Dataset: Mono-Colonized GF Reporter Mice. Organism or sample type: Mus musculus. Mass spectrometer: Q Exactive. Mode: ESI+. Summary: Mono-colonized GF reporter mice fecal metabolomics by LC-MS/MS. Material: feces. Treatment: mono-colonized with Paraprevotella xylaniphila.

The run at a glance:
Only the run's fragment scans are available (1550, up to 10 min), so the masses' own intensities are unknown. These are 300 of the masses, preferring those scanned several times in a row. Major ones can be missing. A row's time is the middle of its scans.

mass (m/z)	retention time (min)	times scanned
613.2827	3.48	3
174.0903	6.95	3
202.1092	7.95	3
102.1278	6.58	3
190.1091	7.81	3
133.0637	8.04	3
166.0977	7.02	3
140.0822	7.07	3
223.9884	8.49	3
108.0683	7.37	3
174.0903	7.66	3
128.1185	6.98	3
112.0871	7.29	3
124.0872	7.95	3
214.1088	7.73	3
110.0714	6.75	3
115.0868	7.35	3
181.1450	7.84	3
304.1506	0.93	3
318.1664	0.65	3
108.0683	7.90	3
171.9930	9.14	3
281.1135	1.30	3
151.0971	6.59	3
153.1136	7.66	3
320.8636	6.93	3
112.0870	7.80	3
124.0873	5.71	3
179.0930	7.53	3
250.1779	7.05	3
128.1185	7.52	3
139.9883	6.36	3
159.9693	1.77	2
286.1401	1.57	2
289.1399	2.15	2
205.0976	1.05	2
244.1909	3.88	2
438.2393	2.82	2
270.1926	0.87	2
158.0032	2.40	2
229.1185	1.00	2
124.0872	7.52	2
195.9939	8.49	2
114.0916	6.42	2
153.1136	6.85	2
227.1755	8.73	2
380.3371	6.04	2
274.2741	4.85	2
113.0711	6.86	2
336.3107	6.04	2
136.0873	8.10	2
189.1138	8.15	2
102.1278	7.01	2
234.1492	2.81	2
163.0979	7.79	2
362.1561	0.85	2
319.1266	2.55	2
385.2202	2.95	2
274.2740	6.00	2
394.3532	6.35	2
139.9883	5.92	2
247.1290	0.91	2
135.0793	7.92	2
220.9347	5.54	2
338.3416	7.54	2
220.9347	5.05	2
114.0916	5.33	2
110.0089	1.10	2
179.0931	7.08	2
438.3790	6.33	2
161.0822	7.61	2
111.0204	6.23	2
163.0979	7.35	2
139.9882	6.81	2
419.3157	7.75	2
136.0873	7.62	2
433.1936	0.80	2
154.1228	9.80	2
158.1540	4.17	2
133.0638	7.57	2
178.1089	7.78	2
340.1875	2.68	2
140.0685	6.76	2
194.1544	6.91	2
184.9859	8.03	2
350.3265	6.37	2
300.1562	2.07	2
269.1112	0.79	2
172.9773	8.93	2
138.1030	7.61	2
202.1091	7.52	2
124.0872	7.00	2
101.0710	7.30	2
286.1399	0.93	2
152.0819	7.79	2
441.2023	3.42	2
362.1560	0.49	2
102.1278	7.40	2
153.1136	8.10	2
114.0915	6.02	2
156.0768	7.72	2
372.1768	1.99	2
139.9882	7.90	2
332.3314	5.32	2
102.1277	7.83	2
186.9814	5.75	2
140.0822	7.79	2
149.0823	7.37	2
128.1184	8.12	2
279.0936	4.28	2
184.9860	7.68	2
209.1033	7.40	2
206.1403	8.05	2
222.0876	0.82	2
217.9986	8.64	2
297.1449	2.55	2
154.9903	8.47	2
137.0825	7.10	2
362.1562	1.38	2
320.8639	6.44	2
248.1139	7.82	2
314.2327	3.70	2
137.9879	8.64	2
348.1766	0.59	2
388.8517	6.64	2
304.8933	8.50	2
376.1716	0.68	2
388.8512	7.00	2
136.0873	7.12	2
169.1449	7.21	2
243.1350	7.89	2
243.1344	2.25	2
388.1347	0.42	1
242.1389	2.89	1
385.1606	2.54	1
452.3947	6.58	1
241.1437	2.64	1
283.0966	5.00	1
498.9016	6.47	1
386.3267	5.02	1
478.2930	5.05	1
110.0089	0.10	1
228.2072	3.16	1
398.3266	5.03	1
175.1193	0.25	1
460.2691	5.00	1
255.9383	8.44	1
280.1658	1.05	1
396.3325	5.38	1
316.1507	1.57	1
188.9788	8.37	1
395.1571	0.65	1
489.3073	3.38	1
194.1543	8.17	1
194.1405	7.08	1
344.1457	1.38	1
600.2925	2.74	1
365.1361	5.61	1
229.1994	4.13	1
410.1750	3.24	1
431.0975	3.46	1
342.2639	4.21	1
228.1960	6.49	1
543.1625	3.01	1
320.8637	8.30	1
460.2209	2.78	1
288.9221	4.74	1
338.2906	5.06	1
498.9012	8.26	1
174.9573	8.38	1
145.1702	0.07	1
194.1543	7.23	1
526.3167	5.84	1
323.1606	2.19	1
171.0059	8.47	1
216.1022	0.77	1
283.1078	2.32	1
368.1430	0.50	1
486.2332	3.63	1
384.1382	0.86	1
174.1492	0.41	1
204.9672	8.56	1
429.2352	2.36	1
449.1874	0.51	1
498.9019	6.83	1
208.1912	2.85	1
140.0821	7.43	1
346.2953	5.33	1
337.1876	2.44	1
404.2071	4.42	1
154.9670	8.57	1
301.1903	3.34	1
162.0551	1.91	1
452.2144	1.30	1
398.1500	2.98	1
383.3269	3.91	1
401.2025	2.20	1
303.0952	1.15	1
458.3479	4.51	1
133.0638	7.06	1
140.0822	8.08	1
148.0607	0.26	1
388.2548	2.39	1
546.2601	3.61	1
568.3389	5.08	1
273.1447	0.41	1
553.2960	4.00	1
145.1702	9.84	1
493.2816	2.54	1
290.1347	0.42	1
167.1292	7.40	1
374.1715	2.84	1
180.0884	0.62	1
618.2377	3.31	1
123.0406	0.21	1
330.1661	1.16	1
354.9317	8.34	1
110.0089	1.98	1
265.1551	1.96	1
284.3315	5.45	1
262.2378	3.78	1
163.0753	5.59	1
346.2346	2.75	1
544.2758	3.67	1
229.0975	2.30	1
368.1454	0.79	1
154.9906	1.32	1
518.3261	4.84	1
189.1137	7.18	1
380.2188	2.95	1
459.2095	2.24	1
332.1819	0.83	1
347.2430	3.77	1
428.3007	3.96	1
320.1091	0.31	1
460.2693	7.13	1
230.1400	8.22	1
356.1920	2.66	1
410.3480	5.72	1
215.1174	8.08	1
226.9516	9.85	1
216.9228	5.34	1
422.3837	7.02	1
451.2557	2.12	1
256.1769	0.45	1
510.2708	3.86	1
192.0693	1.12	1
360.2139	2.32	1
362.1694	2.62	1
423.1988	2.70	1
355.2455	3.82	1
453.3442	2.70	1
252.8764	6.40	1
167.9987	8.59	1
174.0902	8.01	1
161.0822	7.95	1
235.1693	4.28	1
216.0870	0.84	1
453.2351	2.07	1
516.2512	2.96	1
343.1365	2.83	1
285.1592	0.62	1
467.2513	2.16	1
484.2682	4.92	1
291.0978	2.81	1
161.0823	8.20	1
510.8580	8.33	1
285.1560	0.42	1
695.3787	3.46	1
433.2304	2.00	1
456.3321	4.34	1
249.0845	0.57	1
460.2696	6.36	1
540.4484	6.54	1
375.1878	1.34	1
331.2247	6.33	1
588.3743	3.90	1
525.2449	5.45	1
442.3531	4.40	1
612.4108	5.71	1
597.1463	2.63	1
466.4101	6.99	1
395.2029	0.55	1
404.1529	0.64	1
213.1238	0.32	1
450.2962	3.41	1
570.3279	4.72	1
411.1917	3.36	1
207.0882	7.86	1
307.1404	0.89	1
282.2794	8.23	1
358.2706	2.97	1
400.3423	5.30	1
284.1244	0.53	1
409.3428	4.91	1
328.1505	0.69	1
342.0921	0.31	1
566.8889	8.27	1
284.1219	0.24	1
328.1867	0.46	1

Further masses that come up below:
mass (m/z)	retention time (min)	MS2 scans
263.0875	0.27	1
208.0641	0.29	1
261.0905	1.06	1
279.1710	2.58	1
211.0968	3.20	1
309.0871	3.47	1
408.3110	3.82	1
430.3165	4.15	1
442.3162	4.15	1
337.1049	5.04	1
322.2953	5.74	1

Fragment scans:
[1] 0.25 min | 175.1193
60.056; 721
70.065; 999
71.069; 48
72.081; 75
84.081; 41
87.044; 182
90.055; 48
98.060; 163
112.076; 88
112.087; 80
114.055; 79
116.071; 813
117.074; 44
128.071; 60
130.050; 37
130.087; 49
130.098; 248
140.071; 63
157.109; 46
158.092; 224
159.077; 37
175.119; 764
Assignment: Formula C6H14N4O2, ion [M+H]+. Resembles Arginine (N=C(N)NCCCC(N)C(=O)O) but not peak for peak; possibly an isomer. Class: Organic acids and derivatives > Carboxylic acids and derivatives.
Peak formulas, by exact mass:
  70.065 = C4H8N+
  72.081 = C4H10N+
  98.060 = C5H8NO+ (CH7N3O lost)
  112.087 = C5H10N3+ (CH5NO2 lost)
  116.071 = C5H10NO2+ (CH5N3 lost)
  130.098 = C5H12N3O+ (CH3NO lost)
  157.109 = C6H13N4O+ (H2O lost)
  158.092 = C6H12N3O2+ (NH3 lost)
  175.119 = C6H15N4O2+ (precursor)

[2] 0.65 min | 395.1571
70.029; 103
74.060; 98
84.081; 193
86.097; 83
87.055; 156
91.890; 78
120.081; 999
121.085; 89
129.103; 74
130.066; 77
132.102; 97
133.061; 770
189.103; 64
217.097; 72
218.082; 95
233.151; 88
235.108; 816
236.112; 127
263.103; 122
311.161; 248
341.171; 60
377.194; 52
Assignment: Tentatively Asp-Phe-Asn, NC(=O)CC(NC(=O)C(Cc1ccccc1)NC(=O)C(N)CC(=O)O)C(=O)O or a related isomer (C17H22N4O7, [M+H]+). (p = 0.51). Class: Polypeptides.
Peak formulas, by exact mass:
  70.029 = C3H4NO+
  74.060 = C3H8NO+
  84.081 = C5H10N+
  86.097 = C5H12N+
  87.055 = C3H7N2O+
  120.081 = C8H10N+
  129.103 = C6H13N2O+
  130.066 = C9H8N+
  132.102 = C6H14NO2+
  133.061 = C4H9N2O3+
  189.103 = C11H13N2O+
  217.097 = C12H13N2O2+
  218.082 = C12H12NO3+
  235.108 = C12H15N2O3+
  263.103 = C13H15N2O4+
  311.161 = C15H23N2O5+ (C2N2O2 lost)

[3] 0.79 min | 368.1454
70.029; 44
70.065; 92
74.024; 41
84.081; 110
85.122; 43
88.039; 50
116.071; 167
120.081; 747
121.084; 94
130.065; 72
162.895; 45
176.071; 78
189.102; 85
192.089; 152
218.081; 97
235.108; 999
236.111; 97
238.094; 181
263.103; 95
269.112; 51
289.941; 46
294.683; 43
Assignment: Tentatively Asp-Phe-Ser, NC(CC(=O)O)C(=O)NC(Cc1ccccc1)C(=O)NC(CO)C(=O)O or a related isomer (C16H21N3O7, [M+H]+). (p = 0.52). Class: Polypeptides.
Structure candidates for C16H21N3O7 [M+H]+, most likely first:
  Asp-Phe-Ser, NC(CC(=O)O)C(=O)NC(Cc1ccccc1)C(=O)NC(CO)C(=O)O: 0.43
  Phe-Asp-Ser, NC(Cc1ccccc1)C(=O)NC(CC(=O)O)C(=O)NC(CO)C(=O)O: 0.05
  other: 0.52
Peak formulas, by exact mass:
  70.029 = C3H4NO+
  70.065 = C4H8N+
  74.024 = C2H4NO2+
  84.081 = C5H10N+
  88.039 = C3H6NO2+
  116.071 = C5H10NO2+
  120.081 = C8H10N+
  130.065 = C9H8N+
  176.071 = C10H10NO2+
  189.102 = C11H13N2O+
  218.081 = C12H12NO3+
  235.108 = C12H15N2O3+
  238.094 = C8H16NO7+
  263.103 = C13H15N2O4+

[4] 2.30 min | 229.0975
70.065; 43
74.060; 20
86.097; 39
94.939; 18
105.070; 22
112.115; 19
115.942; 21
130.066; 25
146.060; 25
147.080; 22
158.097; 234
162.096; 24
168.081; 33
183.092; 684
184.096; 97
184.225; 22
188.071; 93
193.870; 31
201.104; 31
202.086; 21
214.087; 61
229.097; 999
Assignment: Tentatively CC1=NC(C(=O)O)Cc2c1[nH]c1ccccc21 (C13H12N2O2, [M+H]+). (p = 0.55).
Structure candidates for C13H12N2O2 [M+H]+, most likely first:
  CC1=NC(C(=O)O)Cc2c1[nH]c1ccccc21: 0.55
  other: 0.45
Peak formulas, by exact mass:
  70.065 = C4H8N+
  158.097 = C11H12N+ (C2HNO2 lost)
  168.081 = C12H10N+ (CH3NO2 lost)
  183.092 = C12H11N2+ (CH2O2 lost)
  188.071 = C11H10NO2+ (C2H3N lost)
  201.104 = C12H13N2O+ (CO lost)
  229.097 = C13H13N2O2+ (precursor)

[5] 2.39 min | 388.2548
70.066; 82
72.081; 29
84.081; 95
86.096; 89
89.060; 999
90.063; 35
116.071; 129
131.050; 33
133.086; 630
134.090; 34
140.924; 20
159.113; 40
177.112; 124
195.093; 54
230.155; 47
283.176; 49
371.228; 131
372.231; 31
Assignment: [M+NH4]+ of C16H34O9, probably Octaethylene glycol, OCCOCCOCCOCCOCCOCCOCCOCCO. (p = 0.88). Class: Organooxygen compounds.
Structure candidates for C16H34O9 [M+NH4]+, most likely first:
  Octaethylene glycol, OCCOCCOCCOCCOCCOCCOCCOCCO: 0.88
  other: 0.12
Peak formulas, by exact mass:
  89.060 = C4H9O2+ (*CCOCCO)
  133.086 = C6H13O3+ (*CCOCCOCCO)
  177.112 = C8H17O4+ (*CCOCCOCCOCCO)
  283.176 = C12H27O7+ (*OCCOCCOCCOCCOCCOCCO)
  371.228 = C16H35O9+ (NH3 lost)

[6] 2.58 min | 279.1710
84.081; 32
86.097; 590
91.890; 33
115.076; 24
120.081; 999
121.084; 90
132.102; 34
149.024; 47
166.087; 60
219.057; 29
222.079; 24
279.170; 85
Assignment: Neutral formula C15H22N2O3 ([M+H]+); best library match H-Phe-Leu-OH, SMILES CC(C)CC(NC(=O)C(N)Cc1ccccc1)C(=O)O. Could also be H-Leu-Phe-OH (CC(C)CC(N)C(=O)NC(Cc1ccccc1)C(=O)O). Compound class: Carboxylic acids and derivatives.
Peak formulas, by exact mass:
  84.081 = C5H10N+
  86.097 = C5H12N+
  120.081 = C8H10N+
  132.102 = C6H14NO2+
  279.170 = C15H23N2O3+ (precursor)

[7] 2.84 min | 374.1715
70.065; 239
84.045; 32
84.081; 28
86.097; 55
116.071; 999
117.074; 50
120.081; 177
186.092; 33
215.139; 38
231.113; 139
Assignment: Tentatively O=C1CCC(C(=O)NC(Cc2ccccc2)C(=O)N2CCCC2C(=O)O)N1 or a related isomer (C19H23N3O5, [M+H]+). (p = 0.61).
Peak formulas, by exact mass:
  70.065 = C4H8N+
  86.097 = C5H12N+
  116.071 = C5H10NO2+
  120.081 = C8H10N+
  231.113 = C13H15N2O2+

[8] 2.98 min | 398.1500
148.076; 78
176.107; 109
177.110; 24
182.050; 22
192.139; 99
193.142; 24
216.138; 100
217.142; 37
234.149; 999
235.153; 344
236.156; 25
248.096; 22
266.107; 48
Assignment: Tentatively 2-Methylthioribosyl-trans-zeatin, CSc1nc(NCC=C(C)CO)c2ncn(C3OC(CO)C(O)C3O)c2n1 (C16H23N5O5S, [M+H]+). This scan alone may not settle the call. (p = 0.63).
Structure candidates for C16H23N5O5S [M+H]+, most likely first:
  2-Methylthioribosyl-trans-zeatin, CSc1nc(NCC=C(C)CO)c2ncn(C3OC(CO)C(O)C3O)c2n1: 0.63
  other: 0.37
Peak formulas, by exact mass:
  148.076 = C9H10NO+
  176.107 = C11H14NO+
  192.139 = C12H18NO+
  216.138 = C14H18NO+
  234.149 = C14H20NO2+
  266.107 = C11H16N5OS+

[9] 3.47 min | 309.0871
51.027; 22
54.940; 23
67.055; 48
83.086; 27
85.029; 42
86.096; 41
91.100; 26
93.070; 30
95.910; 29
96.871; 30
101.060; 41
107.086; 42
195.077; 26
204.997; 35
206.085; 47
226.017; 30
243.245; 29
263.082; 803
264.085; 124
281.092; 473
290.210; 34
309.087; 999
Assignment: [M+H]+ of C17H12N2O4, probably Flazin, O=C(O)c1cc2c([nH]c3ccccc32)c(-c2ccc(CO)o2)n1. (p = 0.73).
Structure candidates for C17H12N2O4 [M+H]+, most likely first:
  Flazin, O=C(O)c1cc2c([nH]c3ccccc32)c(-c2ccc(CO)o2)n1: 0.73
  other: 0.27
Peak formulas, by exact mass:
  67.055 = C5H7+
  85.029 = C4H5O2+
  263.082 = C16H11N2O2+ (CH2O2 lost)
  281.092 = C16H13N2O3+ (CO lost)
  309.087 = C17H13N2O4+ (precursor)

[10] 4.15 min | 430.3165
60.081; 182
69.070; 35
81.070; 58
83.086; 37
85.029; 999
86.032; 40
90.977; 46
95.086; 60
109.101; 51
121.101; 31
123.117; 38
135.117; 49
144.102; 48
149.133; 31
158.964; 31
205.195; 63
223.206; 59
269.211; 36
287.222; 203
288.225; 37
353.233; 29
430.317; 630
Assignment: Fragments are those of a acylcarnitine. Mass fits CAR 16:1;O2, C23H43NO6, as [M+H]+.
Peak formulas, by exact mass:
  60.081 = C3H10N+
  81.070 = C6H9+
  85.029 = C4H5O2+
  95.086 = C7H11+
  109.101 = C8H13+
  135.117 = C10H15+
  144.102 = C7H14NO2+
  205.195 = C15H25+
  223.206 = C15H27O+
  287.222 = C16H31O4+
  430.317 = C23H44NO6+ (precursor)

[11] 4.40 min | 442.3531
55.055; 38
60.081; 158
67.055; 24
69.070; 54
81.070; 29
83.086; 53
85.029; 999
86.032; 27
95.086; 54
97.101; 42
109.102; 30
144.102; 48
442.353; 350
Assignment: Level 3: CAR 18:1;O | C25H47NO5 | [M+H]+.
Peak formulas, by exact mass:
  60.081 = C3H10N+
  69.070 = C5H9+
  83.086 = C6H11+
  85.029 = C4H5O2+
  95.086 = C7H11+
  97.101 = C7H13+
  144.102 = C7H14NO2+
  442.353 = C25H48NO5+ (precursor)

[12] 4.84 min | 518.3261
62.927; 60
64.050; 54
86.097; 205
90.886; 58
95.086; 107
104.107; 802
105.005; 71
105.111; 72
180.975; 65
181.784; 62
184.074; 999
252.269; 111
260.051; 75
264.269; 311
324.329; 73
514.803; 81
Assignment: Level 3: LPC 18:3 | C26H48NO7P | [M+H]+.
Peak formulas, by exact mass:
  86.097 = C5H12N+
  95.086 = C7H11+
  104.107 = C5H14NO+
  184.074 = C5H15NO4P+
  252.269 = C17H34N+
  264.269 = C18H34N+
  324.329 = C21H42NO+

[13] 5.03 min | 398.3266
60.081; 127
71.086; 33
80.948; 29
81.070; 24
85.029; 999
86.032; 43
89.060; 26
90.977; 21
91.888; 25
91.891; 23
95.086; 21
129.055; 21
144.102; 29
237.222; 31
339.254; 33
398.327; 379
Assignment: [M+H]+ of CAR 16:1, C23H43NO4 (rule-based lipid annotation).
Peak formulas, by exact mass:
  60.081 = C3H10N+
  85.029 = C4H5O2+
  398.327 = C23H44NO4+ (precursor)

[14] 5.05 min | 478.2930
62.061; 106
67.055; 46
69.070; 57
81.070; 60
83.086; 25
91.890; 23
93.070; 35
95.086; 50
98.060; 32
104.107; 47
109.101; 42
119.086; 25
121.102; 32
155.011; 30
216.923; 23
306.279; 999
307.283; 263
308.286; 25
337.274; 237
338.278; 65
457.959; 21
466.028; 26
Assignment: Tentatively GP-NAE 18:2, CCCCCC=CCC=CCCCCCCCC(=O)NCCOP(=O)(O)OCC(O)CO or a related isomer (C23H44NO7P, [M+H]+). (p = 0.56). Class: Glycerophospholipids.
Peak formulas, by exact mass:
  62.061 = C2H8NO+
  67.055 = C5H7+
  69.070 = C5H9+
  81.070 = C6H9+
  95.086 = C7H11+
  104.107 = C5H14NO+
  109.101 = C8H13+
  306.279 = C20H36NO+
  337.274 = C21H37O3+

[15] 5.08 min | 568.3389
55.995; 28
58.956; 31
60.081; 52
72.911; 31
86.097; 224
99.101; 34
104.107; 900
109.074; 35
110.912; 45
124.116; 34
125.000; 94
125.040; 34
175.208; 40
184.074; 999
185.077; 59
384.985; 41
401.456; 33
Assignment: Lipid: LPC 22:6 (C30H50NO7P, [M+H]+).
Peak formulas, by exact mass:
  60.081 = C3H10N+
  86.097 = C5H12N+
  104.107 = C5H14NO+
  125.000 = C2H6O4P+
  184.074 = C5H15NO4P+

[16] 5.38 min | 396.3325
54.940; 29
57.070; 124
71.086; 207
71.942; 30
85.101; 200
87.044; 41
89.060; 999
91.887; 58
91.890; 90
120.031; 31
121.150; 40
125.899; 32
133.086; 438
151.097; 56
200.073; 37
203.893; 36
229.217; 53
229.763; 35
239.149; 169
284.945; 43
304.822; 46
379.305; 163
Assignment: Tentatively 2-[2-[2-[2-(2-decoxyethoxy)ethoxy]ethoxy]ethoxy]ethanol, CCCCCCCCCCOCCOCCOCCOCCOCCO or a related isomer (C20H42O6, [M+NH4]+). (p = 0.50). Class: Organooxygen compounds.
Peak formulas, by exact mass:
  57.070 = C4H9+
  71.086 = C5H11+
  85.101 = C6H13+
  87.044 = C4H7O2+
  89.060 = C4H9O2+
  133.086 = C6H13O3+
  151.097 = C6H15O4+
  239.149 = C10H23O6+
  379.305 = C20H43O6+ (NH3 lost)

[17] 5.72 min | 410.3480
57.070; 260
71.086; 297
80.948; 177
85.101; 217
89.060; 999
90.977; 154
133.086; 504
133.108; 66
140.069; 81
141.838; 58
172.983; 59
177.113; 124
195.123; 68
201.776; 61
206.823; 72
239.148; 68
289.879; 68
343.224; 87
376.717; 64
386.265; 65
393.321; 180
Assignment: Tentatively 2-[2-[2-[2-(2-undecoxyethoxy)ethoxy]ethoxy]ethoxy]ethanol, CCCCCCCCCCCOCCOCCOCCOCCOCCO or a related isomer (C21H44O6, [M+NH4]+). (p = 0.55). Class: Organooxygen compounds.
Peak formulas, by exact mass:
  57.070 = C4H9+
  71.086 = C5H11+
  85.101 = C6H13+
  195.123 = C8H19O5+
  239.148 = C10H23O6+
  393.321 = C21H45O6+ (NH3 lost)

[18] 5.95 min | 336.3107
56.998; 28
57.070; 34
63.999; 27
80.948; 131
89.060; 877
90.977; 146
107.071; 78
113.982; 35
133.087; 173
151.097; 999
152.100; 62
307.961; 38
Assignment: Likely Triethylene Glycol Monododecyl Ether, CCCCCCCCCCCCOCCOCCOCCO or a close isomer (C18H38O4, [M+NH4]+). (p = 0.78). Class: Organooxygen compounds.
Peak formulas, by exact mass:
  107.071 = C4H11O3+
  151.097 = C6H15O4+

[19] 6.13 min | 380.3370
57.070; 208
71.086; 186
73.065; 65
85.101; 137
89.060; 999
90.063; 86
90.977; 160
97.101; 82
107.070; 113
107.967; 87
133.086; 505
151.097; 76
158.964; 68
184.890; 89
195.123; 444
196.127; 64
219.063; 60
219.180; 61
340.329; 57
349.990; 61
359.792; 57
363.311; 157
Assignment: Likely 3,6,9,12-Tetraoxatetracosan-1-ol, CCCCCCCCCCCCOCCOCCOCCOCCO or a close isomer (C20H42O5, [M+NH4]+). (p = 0.77). Class: Organooxygen compounds.
Peak formulas, by exact mass:
  57.070 = C4H9+
  71.086 = C5H11+
  73.065 = C4H9O+
  85.101 = C6H13+
  97.101 = C7H13+
  107.070 = C4H11O3+
  151.097 = C6H15O4+
  195.123 = C8H19O5+
  363.311 = C20H43O5+ (NH3 lost)

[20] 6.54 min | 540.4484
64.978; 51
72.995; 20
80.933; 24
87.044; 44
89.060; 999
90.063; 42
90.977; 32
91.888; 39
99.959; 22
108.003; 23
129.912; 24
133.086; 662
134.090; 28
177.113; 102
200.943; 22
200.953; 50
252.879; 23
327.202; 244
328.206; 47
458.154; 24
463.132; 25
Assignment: Tentatively CCCCCCCCCCCCCCOCCOCCOCCOCCOCCOCCOCCO or a related isomer (C28H58O8, [M+NH4]+). (p = 0.59). Class: Organooxygen compounds.
Peak formulas, by exact mass:
  87.044 = C4H7O2+
  327.202 = C14H31O8+

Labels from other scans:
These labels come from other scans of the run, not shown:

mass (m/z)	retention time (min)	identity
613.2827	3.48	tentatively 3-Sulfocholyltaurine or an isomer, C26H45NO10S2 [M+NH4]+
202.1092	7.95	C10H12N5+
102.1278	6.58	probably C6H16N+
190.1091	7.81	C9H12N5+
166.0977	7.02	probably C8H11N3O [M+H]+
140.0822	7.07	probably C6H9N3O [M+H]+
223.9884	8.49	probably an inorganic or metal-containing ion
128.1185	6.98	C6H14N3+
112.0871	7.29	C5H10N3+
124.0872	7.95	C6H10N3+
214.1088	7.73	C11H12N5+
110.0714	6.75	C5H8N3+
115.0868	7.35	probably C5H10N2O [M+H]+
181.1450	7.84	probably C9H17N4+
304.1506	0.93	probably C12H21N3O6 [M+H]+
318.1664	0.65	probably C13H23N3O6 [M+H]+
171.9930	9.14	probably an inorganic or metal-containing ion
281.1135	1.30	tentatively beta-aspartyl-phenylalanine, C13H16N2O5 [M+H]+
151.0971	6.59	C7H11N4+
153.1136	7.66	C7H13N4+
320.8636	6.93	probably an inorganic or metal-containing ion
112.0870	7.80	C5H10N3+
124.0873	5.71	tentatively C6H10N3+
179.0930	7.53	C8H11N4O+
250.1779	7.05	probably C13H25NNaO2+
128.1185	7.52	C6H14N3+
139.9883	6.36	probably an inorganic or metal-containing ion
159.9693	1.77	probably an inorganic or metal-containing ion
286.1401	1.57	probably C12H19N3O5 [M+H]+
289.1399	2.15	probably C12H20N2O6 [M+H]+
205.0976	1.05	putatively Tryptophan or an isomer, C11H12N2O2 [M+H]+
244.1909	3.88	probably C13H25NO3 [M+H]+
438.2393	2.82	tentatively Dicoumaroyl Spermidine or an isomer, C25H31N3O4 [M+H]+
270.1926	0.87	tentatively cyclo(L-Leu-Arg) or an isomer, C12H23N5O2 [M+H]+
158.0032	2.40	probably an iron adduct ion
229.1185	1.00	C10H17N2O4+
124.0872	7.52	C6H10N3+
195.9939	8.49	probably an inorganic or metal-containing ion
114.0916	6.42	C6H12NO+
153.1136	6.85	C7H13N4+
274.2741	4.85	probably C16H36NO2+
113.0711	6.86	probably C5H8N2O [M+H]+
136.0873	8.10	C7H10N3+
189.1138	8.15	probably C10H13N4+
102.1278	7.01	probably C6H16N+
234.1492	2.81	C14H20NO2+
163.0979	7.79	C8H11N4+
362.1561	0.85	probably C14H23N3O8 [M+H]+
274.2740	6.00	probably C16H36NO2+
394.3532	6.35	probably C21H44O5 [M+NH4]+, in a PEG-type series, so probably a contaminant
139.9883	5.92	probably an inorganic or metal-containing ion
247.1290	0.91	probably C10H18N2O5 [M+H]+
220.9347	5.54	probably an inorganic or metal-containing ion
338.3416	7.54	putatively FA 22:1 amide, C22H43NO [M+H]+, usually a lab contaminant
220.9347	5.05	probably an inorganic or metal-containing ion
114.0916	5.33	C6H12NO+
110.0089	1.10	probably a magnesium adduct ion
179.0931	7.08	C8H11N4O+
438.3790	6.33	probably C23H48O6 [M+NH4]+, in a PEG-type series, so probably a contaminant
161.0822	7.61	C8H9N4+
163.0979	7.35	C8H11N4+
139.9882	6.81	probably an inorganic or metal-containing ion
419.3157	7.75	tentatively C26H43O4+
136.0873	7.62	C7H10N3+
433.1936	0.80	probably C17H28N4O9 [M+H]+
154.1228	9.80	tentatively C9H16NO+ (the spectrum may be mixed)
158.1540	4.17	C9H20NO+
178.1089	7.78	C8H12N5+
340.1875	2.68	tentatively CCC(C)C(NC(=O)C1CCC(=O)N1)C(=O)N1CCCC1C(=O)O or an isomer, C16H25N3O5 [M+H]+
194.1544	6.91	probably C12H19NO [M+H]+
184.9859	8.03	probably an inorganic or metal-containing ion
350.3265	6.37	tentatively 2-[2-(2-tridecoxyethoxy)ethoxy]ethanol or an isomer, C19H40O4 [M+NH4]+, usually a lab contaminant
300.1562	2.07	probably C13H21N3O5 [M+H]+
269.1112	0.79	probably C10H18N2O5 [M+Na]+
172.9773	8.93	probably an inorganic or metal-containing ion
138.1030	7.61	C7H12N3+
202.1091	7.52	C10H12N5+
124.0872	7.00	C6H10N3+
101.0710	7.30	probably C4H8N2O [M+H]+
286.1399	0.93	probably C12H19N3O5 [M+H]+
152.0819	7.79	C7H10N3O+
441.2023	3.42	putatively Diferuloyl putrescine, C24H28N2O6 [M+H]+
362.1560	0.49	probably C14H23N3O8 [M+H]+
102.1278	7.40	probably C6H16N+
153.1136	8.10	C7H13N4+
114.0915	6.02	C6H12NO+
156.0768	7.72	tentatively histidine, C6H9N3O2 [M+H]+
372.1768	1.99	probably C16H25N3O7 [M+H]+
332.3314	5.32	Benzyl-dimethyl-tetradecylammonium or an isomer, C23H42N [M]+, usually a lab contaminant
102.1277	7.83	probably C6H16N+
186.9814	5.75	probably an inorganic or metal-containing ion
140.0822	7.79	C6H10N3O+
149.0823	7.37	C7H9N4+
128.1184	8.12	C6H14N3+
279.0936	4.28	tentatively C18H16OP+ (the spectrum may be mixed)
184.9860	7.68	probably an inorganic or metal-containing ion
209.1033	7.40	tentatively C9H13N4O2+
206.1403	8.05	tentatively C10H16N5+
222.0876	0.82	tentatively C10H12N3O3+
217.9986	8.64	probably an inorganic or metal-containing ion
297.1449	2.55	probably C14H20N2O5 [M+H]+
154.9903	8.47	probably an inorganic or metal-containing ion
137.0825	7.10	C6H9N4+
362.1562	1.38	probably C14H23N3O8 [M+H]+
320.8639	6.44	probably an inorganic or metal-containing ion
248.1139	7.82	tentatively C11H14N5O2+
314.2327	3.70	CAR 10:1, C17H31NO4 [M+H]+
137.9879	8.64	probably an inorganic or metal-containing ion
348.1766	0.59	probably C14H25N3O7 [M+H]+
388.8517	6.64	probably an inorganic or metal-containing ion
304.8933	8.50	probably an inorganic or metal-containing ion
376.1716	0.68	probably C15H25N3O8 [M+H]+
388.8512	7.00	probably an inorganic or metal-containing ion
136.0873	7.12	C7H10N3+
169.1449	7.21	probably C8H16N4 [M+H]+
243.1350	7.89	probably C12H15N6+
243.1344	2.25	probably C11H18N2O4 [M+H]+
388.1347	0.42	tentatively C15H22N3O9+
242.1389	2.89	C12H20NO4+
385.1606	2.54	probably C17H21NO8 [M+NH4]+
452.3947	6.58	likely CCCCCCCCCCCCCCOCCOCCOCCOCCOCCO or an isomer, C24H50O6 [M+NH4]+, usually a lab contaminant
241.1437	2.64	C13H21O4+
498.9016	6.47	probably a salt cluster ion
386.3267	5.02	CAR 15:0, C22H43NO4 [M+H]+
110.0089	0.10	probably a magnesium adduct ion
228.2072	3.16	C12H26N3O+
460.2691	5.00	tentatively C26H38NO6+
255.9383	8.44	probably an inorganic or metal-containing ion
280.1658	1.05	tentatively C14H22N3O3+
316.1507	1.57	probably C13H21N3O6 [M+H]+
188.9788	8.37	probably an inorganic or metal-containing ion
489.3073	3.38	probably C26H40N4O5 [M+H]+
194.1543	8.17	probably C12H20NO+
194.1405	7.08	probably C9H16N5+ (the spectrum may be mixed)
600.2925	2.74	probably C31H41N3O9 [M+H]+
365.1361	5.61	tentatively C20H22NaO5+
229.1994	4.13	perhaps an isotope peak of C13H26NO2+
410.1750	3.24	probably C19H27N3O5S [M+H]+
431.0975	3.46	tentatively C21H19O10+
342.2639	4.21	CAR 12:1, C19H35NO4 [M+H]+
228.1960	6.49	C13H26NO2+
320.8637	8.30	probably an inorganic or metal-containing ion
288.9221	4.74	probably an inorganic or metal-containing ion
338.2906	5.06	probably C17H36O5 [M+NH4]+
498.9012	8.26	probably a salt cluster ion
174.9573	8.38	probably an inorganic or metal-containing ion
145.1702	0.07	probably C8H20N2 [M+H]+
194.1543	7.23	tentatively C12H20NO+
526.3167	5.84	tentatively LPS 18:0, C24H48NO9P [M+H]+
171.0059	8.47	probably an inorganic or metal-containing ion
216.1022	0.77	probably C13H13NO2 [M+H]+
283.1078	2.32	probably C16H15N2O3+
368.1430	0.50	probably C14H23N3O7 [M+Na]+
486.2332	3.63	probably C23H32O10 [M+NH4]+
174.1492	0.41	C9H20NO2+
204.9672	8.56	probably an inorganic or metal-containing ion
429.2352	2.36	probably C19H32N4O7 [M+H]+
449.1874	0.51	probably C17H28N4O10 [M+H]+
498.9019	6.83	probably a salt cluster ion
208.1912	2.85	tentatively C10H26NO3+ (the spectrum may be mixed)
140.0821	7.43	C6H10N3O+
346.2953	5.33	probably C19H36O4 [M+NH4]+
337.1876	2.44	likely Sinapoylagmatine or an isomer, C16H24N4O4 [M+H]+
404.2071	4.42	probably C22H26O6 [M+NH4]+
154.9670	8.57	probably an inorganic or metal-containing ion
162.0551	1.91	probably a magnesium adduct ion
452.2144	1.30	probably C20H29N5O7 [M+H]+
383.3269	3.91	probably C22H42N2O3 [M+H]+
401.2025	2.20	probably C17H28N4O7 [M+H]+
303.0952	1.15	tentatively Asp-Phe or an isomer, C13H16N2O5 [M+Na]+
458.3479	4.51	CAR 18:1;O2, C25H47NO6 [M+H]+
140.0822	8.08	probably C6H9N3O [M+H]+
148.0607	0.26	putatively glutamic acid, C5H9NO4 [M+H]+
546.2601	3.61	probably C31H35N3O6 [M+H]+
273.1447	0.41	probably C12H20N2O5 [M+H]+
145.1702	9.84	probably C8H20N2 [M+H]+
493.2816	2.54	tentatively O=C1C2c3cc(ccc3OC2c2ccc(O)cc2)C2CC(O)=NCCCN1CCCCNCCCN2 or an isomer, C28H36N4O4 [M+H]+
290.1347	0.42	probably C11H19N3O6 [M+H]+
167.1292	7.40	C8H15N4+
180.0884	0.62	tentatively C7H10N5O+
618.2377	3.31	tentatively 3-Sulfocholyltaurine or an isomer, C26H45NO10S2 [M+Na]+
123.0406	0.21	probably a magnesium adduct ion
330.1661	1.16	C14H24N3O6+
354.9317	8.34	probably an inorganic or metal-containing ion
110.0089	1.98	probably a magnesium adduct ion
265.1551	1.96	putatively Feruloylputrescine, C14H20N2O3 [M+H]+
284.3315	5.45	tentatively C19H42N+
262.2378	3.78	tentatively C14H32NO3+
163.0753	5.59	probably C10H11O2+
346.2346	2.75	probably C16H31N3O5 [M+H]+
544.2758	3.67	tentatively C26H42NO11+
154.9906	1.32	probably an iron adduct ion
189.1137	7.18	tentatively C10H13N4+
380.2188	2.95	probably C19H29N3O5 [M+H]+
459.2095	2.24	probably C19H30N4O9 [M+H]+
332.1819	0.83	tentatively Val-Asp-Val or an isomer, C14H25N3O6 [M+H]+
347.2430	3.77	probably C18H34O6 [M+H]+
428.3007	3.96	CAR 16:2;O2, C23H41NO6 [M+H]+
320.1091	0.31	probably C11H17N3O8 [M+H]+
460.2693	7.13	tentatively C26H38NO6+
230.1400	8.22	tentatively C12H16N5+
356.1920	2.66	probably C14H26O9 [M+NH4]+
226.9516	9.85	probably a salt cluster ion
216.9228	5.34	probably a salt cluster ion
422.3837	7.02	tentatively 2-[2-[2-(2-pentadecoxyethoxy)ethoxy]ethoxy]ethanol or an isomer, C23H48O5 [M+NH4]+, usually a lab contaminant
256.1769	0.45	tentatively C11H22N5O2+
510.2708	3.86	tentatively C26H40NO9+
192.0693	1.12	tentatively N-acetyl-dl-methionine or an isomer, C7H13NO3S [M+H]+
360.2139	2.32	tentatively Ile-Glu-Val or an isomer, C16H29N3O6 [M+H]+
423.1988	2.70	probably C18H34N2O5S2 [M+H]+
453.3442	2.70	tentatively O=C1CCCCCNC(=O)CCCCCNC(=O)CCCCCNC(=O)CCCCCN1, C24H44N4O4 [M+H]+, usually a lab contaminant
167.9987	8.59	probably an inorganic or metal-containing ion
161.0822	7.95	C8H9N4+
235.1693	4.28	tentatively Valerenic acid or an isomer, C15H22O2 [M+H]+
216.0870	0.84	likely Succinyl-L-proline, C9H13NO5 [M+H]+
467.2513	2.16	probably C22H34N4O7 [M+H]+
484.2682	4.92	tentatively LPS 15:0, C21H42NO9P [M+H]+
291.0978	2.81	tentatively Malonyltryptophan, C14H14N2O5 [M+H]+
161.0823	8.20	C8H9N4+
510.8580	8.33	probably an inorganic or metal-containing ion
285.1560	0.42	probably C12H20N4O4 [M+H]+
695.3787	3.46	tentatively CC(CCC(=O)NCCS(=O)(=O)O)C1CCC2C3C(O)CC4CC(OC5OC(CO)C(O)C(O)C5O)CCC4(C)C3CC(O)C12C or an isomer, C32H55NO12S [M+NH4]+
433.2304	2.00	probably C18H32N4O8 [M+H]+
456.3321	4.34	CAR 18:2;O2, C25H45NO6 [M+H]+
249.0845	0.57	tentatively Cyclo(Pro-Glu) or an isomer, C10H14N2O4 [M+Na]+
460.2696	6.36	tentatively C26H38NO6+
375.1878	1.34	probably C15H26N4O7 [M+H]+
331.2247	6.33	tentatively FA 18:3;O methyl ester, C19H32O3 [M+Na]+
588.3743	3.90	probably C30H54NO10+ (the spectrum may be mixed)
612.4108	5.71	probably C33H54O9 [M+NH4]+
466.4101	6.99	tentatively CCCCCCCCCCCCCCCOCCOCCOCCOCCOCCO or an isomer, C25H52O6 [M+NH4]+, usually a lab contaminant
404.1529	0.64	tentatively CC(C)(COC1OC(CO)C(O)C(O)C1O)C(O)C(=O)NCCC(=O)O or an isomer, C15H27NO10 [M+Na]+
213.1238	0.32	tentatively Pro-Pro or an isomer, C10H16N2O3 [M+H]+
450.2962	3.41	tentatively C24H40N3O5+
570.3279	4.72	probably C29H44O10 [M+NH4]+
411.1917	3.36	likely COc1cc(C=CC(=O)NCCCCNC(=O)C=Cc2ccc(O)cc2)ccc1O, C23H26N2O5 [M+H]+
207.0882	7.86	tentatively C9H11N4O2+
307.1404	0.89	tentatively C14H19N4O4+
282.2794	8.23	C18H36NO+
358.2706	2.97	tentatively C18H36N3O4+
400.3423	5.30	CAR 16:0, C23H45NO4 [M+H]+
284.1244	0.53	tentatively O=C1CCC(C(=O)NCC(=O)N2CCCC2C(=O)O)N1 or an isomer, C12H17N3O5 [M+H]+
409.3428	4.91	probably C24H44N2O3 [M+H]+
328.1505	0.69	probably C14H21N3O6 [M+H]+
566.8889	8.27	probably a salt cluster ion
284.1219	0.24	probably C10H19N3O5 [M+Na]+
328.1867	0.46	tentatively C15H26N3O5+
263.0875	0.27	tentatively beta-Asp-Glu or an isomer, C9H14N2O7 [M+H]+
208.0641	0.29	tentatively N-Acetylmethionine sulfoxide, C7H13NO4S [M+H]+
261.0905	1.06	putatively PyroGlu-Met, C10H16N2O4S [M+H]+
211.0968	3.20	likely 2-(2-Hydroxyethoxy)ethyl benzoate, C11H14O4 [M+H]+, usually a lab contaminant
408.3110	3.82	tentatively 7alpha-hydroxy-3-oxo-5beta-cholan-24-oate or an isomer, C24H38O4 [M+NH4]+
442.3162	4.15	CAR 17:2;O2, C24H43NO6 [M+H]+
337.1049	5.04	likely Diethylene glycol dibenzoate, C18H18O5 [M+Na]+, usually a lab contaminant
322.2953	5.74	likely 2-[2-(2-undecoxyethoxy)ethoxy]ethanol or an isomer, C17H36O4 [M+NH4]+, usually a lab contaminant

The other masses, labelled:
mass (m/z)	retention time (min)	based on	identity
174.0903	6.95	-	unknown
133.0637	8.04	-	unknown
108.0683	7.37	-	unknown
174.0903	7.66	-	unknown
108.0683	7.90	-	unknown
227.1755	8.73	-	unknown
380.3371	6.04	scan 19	likely 3,6,9,12-Tetraoxatetracosan-1-ol or an isomer, C20H42O5 [M+NH4]+, usually a lab contaminant
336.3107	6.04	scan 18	likely Triethylene Glycol Monododecyl Ether or an isomer, C18H38O4 [M+NH4]+, usually a lab contaminant
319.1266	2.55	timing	probably [M+Na]+ of the molecule that gives 297.1449 (C14H20N2O5)
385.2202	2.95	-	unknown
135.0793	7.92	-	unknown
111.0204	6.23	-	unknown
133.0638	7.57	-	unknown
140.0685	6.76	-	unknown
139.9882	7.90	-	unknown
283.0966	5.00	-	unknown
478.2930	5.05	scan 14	tentatively GP-NAE 18:2 or an isomer, C23H44NO7P [M+H]+
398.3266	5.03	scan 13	CAR 16:1, C23H43NO4 [M+H]+
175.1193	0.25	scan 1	tentatively Arginine or an isomer, C6H14N4O2 [M+H]+
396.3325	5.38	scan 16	tentatively 2-[2-[2-[2-(2-decoxyethoxy)ethoxy]ethoxy]ethoxy]ethanol or an isomer, C20H42O6 [M+NH4]+, usually a lab contaminant
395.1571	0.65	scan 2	tentatively Asp-Phe-Asn or an isomer, C17H22N4O7 [M+H]+
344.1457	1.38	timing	probably [M+H-H2O]+ of the molecule that gives 362.1562 (C14H23N3O8)
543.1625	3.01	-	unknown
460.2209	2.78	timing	probably [M+Na]+ of the molecule that gives 438.2393 (tentatively Dicoumaroyl Spermidine or an isomer)
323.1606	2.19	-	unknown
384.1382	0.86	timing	probably [M+Na]+ of the molecule that gives 362.1561 (C14H23N3O8)
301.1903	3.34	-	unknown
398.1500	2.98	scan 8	tentatively 2-Methylthioribosyl-trans-zeatin, C16H23N5O5S [M+H]+
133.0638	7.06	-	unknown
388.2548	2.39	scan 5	likely Octaethylene glycol, C16H34O9 [M+NH4]+, usually a lab contaminant
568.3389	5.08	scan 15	LPC 22:6, C30H50NO7P [M+H]+
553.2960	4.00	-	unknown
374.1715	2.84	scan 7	tentatively O=C1CCC(C(=O)NC(Cc2ccccc2)C(=O)N2CCCC2C(=O)O)N1 or an isomer, C19H23N3O5 [M+H]+
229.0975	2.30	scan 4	tentatively CC1=NC(C(=O)O)Cc2c1[nH]c1ccccc21, C13H12N2O2 [M+H]+
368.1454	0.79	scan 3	tentatively Asp-Phe-Ser or an isomer, C16H21N3O7 [M+H]+
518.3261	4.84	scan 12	LPC 18:3, C26H48NO7P [M+H]+
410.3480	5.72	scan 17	tentatively 2-[2-[2-[2-(2-undecoxyethoxy)ethoxy]ethoxy]ethoxy]ethanol or an isomer, C21H44O6 [M+NH4]+, usually a lab contaminant
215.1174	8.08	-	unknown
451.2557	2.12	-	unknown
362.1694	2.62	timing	probably [M+Na]+ of the molecule that gives 340.1875 (tentatively CCC(C)C(NC(=O)C1CCC(=O)N1)C(=O)N1CCCC1C(=O)O or an isomer)
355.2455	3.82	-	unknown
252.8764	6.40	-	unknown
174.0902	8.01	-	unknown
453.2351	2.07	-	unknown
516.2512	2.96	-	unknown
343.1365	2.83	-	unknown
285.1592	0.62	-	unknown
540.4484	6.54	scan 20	tentatively CCCCCCCCCCCCCCOCCOCCOCCOCCOCCOCCOCCO or an isomer, C28H58O8 [M+NH4]+, usually a lab contaminant
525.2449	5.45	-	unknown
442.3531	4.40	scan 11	CAR 18:1;O, C25H47NO5 [M+H]+
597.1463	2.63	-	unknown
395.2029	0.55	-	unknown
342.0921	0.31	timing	probably [M+Na]+ of the molecule that gives 320.1091 (C11H17N3O8)
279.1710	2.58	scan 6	putatively H-Phe-Leu-OH or an isomer, C15H22N2O3 [M+H]+
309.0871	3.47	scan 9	likely Flazin, C17H12N2O4 [M+H]+
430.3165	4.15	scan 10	CAR 16:1;O2, C23H43NO6 [M+H]+

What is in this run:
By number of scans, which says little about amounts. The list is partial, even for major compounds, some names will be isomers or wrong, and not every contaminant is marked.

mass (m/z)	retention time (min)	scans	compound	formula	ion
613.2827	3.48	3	tentatively 3-Sulfocholyltaurine or an isomer	C26H45NO10S2	[M+NH4]+
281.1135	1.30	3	tentatively beta-aspartyl-phenylalanine	C13H16N2O5	[M+H]+
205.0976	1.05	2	putatively Tryptophan or an isomer	C11H12N2O2	[M+H]+
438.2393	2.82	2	tentatively Dicoumaroyl Spermidine or an isomer	C25H31N3O4	[M+H]+
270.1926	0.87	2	tentatively cyclo(L-Leu-Arg) or an isomer	C12H23N5O2	[M+H]+
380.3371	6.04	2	likely 3,6,9,12-Tetraoxatetracosan-1-ol or an isomer, usually a lab contaminant	C20H42O5	[M+NH4]+
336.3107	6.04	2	likely Triethylene Glycol Monododecyl Ether or an isomer, usually a lab contaminant	C18H38O4	[M+NH4]+
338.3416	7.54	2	putatively FA 22:1 amide, usually a lab contaminant	C22H43NO	[M+H]+
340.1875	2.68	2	tentatively CCC(C)C(NC(=O)C1CCC(=O)N1)C(=O)N1CCCC1C(=O)O or an isomer	C16H25N3O5	[M+H]+
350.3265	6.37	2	tentatively 2-[2-(2-tridecoxyethoxy)ethoxy]ethanol or an isomer, usually a lab contaminant	C19H40O4	[M+NH4]+
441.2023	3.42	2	putatively Diferuloyl putrescine	C24H28N2O6	[M+H]+
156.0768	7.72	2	tentatively histidine	C6H9N3O2	[M+H]+
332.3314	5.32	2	Benzyl-dimethyl-tetradecylammonium or an isomer, usually a lab contaminant	C23H42N	[M]+
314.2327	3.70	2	CAR 10:1	C17H31NO4	[M+H]+
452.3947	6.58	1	likely CCCCCCCCCCCCCCOCCOCCOCCOCCOCCO or an isomer, usually a lab contaminant	C24H50O6	[M+NH4]+
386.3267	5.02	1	CAR 15:0	C22H43NO4	[M+H]+
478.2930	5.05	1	tentatively GP-NAE 18:2 or an isomer	C23H44NO7P	[M+H]+
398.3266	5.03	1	CAR 16:1	C23H43NO4	[M+H]+
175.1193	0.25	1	tentatively Arginine or an isomer	C6H14N4O2	[M+H]+
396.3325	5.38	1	tentatively 2-[2-[2-[2-(2-decoxyethoxy)ethoxy]ethoxy]ethoxy]ethanol or an isomer, usually a lab contaminant	C20H42O6	[M+NH4]+
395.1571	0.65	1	tentatively Asp-Phe-Asn or an isomer	C17H22N4O7	[M+H]+
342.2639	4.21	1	CAR 12:1	C19H35NO4	[M+H]+
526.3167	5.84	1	tentatively LPS 18:0	C24H48NO9P	[M+H]+
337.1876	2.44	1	likely Sinapoylagmatine or an isomer	C16H24N4O4	[M+H]+
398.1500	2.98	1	tentatively 2-Methylthioribosyl-trans-zeatin	C16H23N5O5S	[M+H]+
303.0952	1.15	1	tentatively Asp-Phe or an isomer	C13H16N2O5	[M+Na]+
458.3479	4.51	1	CAR 18:1;O2	C25H47NO6	[M+H]+
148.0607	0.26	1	putatively glutamic acid	C5H9NO4	[M+H]+
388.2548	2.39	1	likely Octaethylene glycol, usually a lab contaminant	C16H34O9	[M+NH4]+
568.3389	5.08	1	LPC 22:6	C30H50NO7P	[M+H]+
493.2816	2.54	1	tentatively O=C1C2c3cc(ccc3OC2c2ccc(O)cc2)C2CC(O)=NCCCN1CCCCNCCCN2 or an isomer	C28H36N4O4	[M+H]+
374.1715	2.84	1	tentatively O=C1CCC(C(=O)NC(Cc2ccccc2)C(=O)N2CCCC2C(=O)O)N1 or an isomer	C19H23N3O5	[M+H]+
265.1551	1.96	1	putatively Feruloylputrescine	C14H20N2O3	[M+H]+
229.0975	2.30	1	tentatively CC1=NC(C(=O)O)Cc2c1[nH]c1ccccc21	C13H12N2O2	[M+H]+
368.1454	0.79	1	tentatively Asp-Phe-Ser or an isomer	C16H21N3O7	[M+H]+
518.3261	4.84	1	LPC 18:3	C26H48NO7P	[M+H]+
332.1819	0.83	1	tentatively Val-Asp-Val or an isomer	C14H25N3O6	[M+H]+
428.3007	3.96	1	CAR 16:2;O2	C23H41NO6	[M+H]+
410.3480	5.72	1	tentatively 2-[2-[2-[2-(2-undecoxyethoxy)ethoxy]ethoxy]ethoxy]ethanol or an isomer, usually a lab contaminant	C21H44O6	[M+NH4]+
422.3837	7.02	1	tentatively 2-[2-[2-(2-pentadecoxyethoxy)ethoxy]ethoxy]ethanol or an isomer, usually a lab contaminant	C23H48O5	[M+NH4]+
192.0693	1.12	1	tentatively N-acetyl-dl-methionine or an isomer	C7H13NO3S	[M+H]+
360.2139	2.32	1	tentatively Ile-Glu-Val or an isomer	C16H29N3O6	[M+H]+
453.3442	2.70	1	tentatively O=C1CCCCCNC(=O)CCCCCNC(=O)CCCCCNC(=O)CCCCCN1, usually a lab contaminant	C24H44N4O4	[M+H]+
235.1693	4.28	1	tentatively Valerenic acid or an isomer	C15H22O2	[M+H]+
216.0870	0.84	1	likely Succinyl-L-proline	C9H13NO5	[M+H]+
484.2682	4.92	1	tentatively LPS 15:0	C21H42NO9P	[M+H]+
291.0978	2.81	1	tentatively Malonyltryptophan	C14H14N2O5	[M+H]+
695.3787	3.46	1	tentatively CC(CCC(=O)NCCS(=O)(=O)O)C1CCC2C3C(O)CC4CC(OC5OC(CO)C(O)C(O)C5O)CCC4(C)C3CC(O)C12C or an isomer	C32H55NO12S	[M+NH4]+
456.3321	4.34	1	CAR 18:2;O2	C25H45NO6	[M+H]+
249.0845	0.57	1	tentatively Cyclo(Pro-Glu) or an isomer	C10H14N2O4	[M+Na]+
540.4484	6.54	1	tentatively CCCCCCCCCCCCCCOCCOCCOCCOCCOCCOCCOCCO or an isomer, usually a lab contaminant	C28H58O8	[M+NH4]+
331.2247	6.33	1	tentatively FA 18:3;O methyl ester	C19H32O3	[M+Na]+
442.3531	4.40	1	CAR 18:1;O	C25H47NO5	[M+H]+
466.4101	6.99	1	tentatively CCCCCCCCCCCCCCCOCCOCCOCCOCCOCCO or an isomer, usually a lab contaminant	C25H52O6	[M+NH4]+
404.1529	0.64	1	tentatively CC(C)(COC1OC(CO)C(O)C(O)C1O)C(O)C(=O)NCCC(=O)O or an isomer	C15H27NO10	[M+Na]+
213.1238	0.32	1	tentatively Pro-Pro or an isomer	C10H16N2O3	[M+H]+
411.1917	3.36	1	likely COc1cc(C=CC(=O)NCCCCNC(=O)C=Cc2ccc(O)cc2)ccc1O	C23H26N2O5	[M+H]+
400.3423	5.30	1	CAR 16:0	C23H45NO4	[M+H]+
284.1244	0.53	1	tentatively O=C1CCC(C(=O)NCC(=O)N2CCCC2C(=O)O)N1 or an isomer	C12H17N3O5	[M+H]+
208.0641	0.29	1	tentatively N-Acetylmethionine sulfoxide	C7H13NO4S	[M+H]+
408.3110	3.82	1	tentatively 7alpha-hydroxy-3-oxo-5beta-cholan-24-oate or an isomer	C24H38O4	[M+NH4]+
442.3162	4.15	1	CAR 17:2;O2	C24H43NO6	[M+H]+
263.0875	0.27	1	tentatively beta-Asp-Glu or an isomer	C9H14N2O7	[M+H]+
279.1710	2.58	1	putatively H-Phe-Leu-OH or an isomer	C15H22N2O3	[M+H]+
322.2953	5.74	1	likely 2-[2-(2-undecoxyethoxy)ethoxy]ethanol or an isomer, usually a lab contaminant	C17H36O4	[M+NH4]+
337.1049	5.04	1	likely Diethylene glycol dibenzoate, usually a lab contaminant	C18H18O5	[M+Na]+
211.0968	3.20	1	likely 2-(2-Hydroxyethoxy)ethyl benzoate, usually a lab contaminant	C11H14O4	[M+H]+
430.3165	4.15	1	CAR 16:1;O2	C23H43NO6	[M+H]+
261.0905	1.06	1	putatively PyroGlu-Met	C10H16N2O4S	[M+H]+
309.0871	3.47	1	likely Flazin	C17H12N2O4	[M+H]+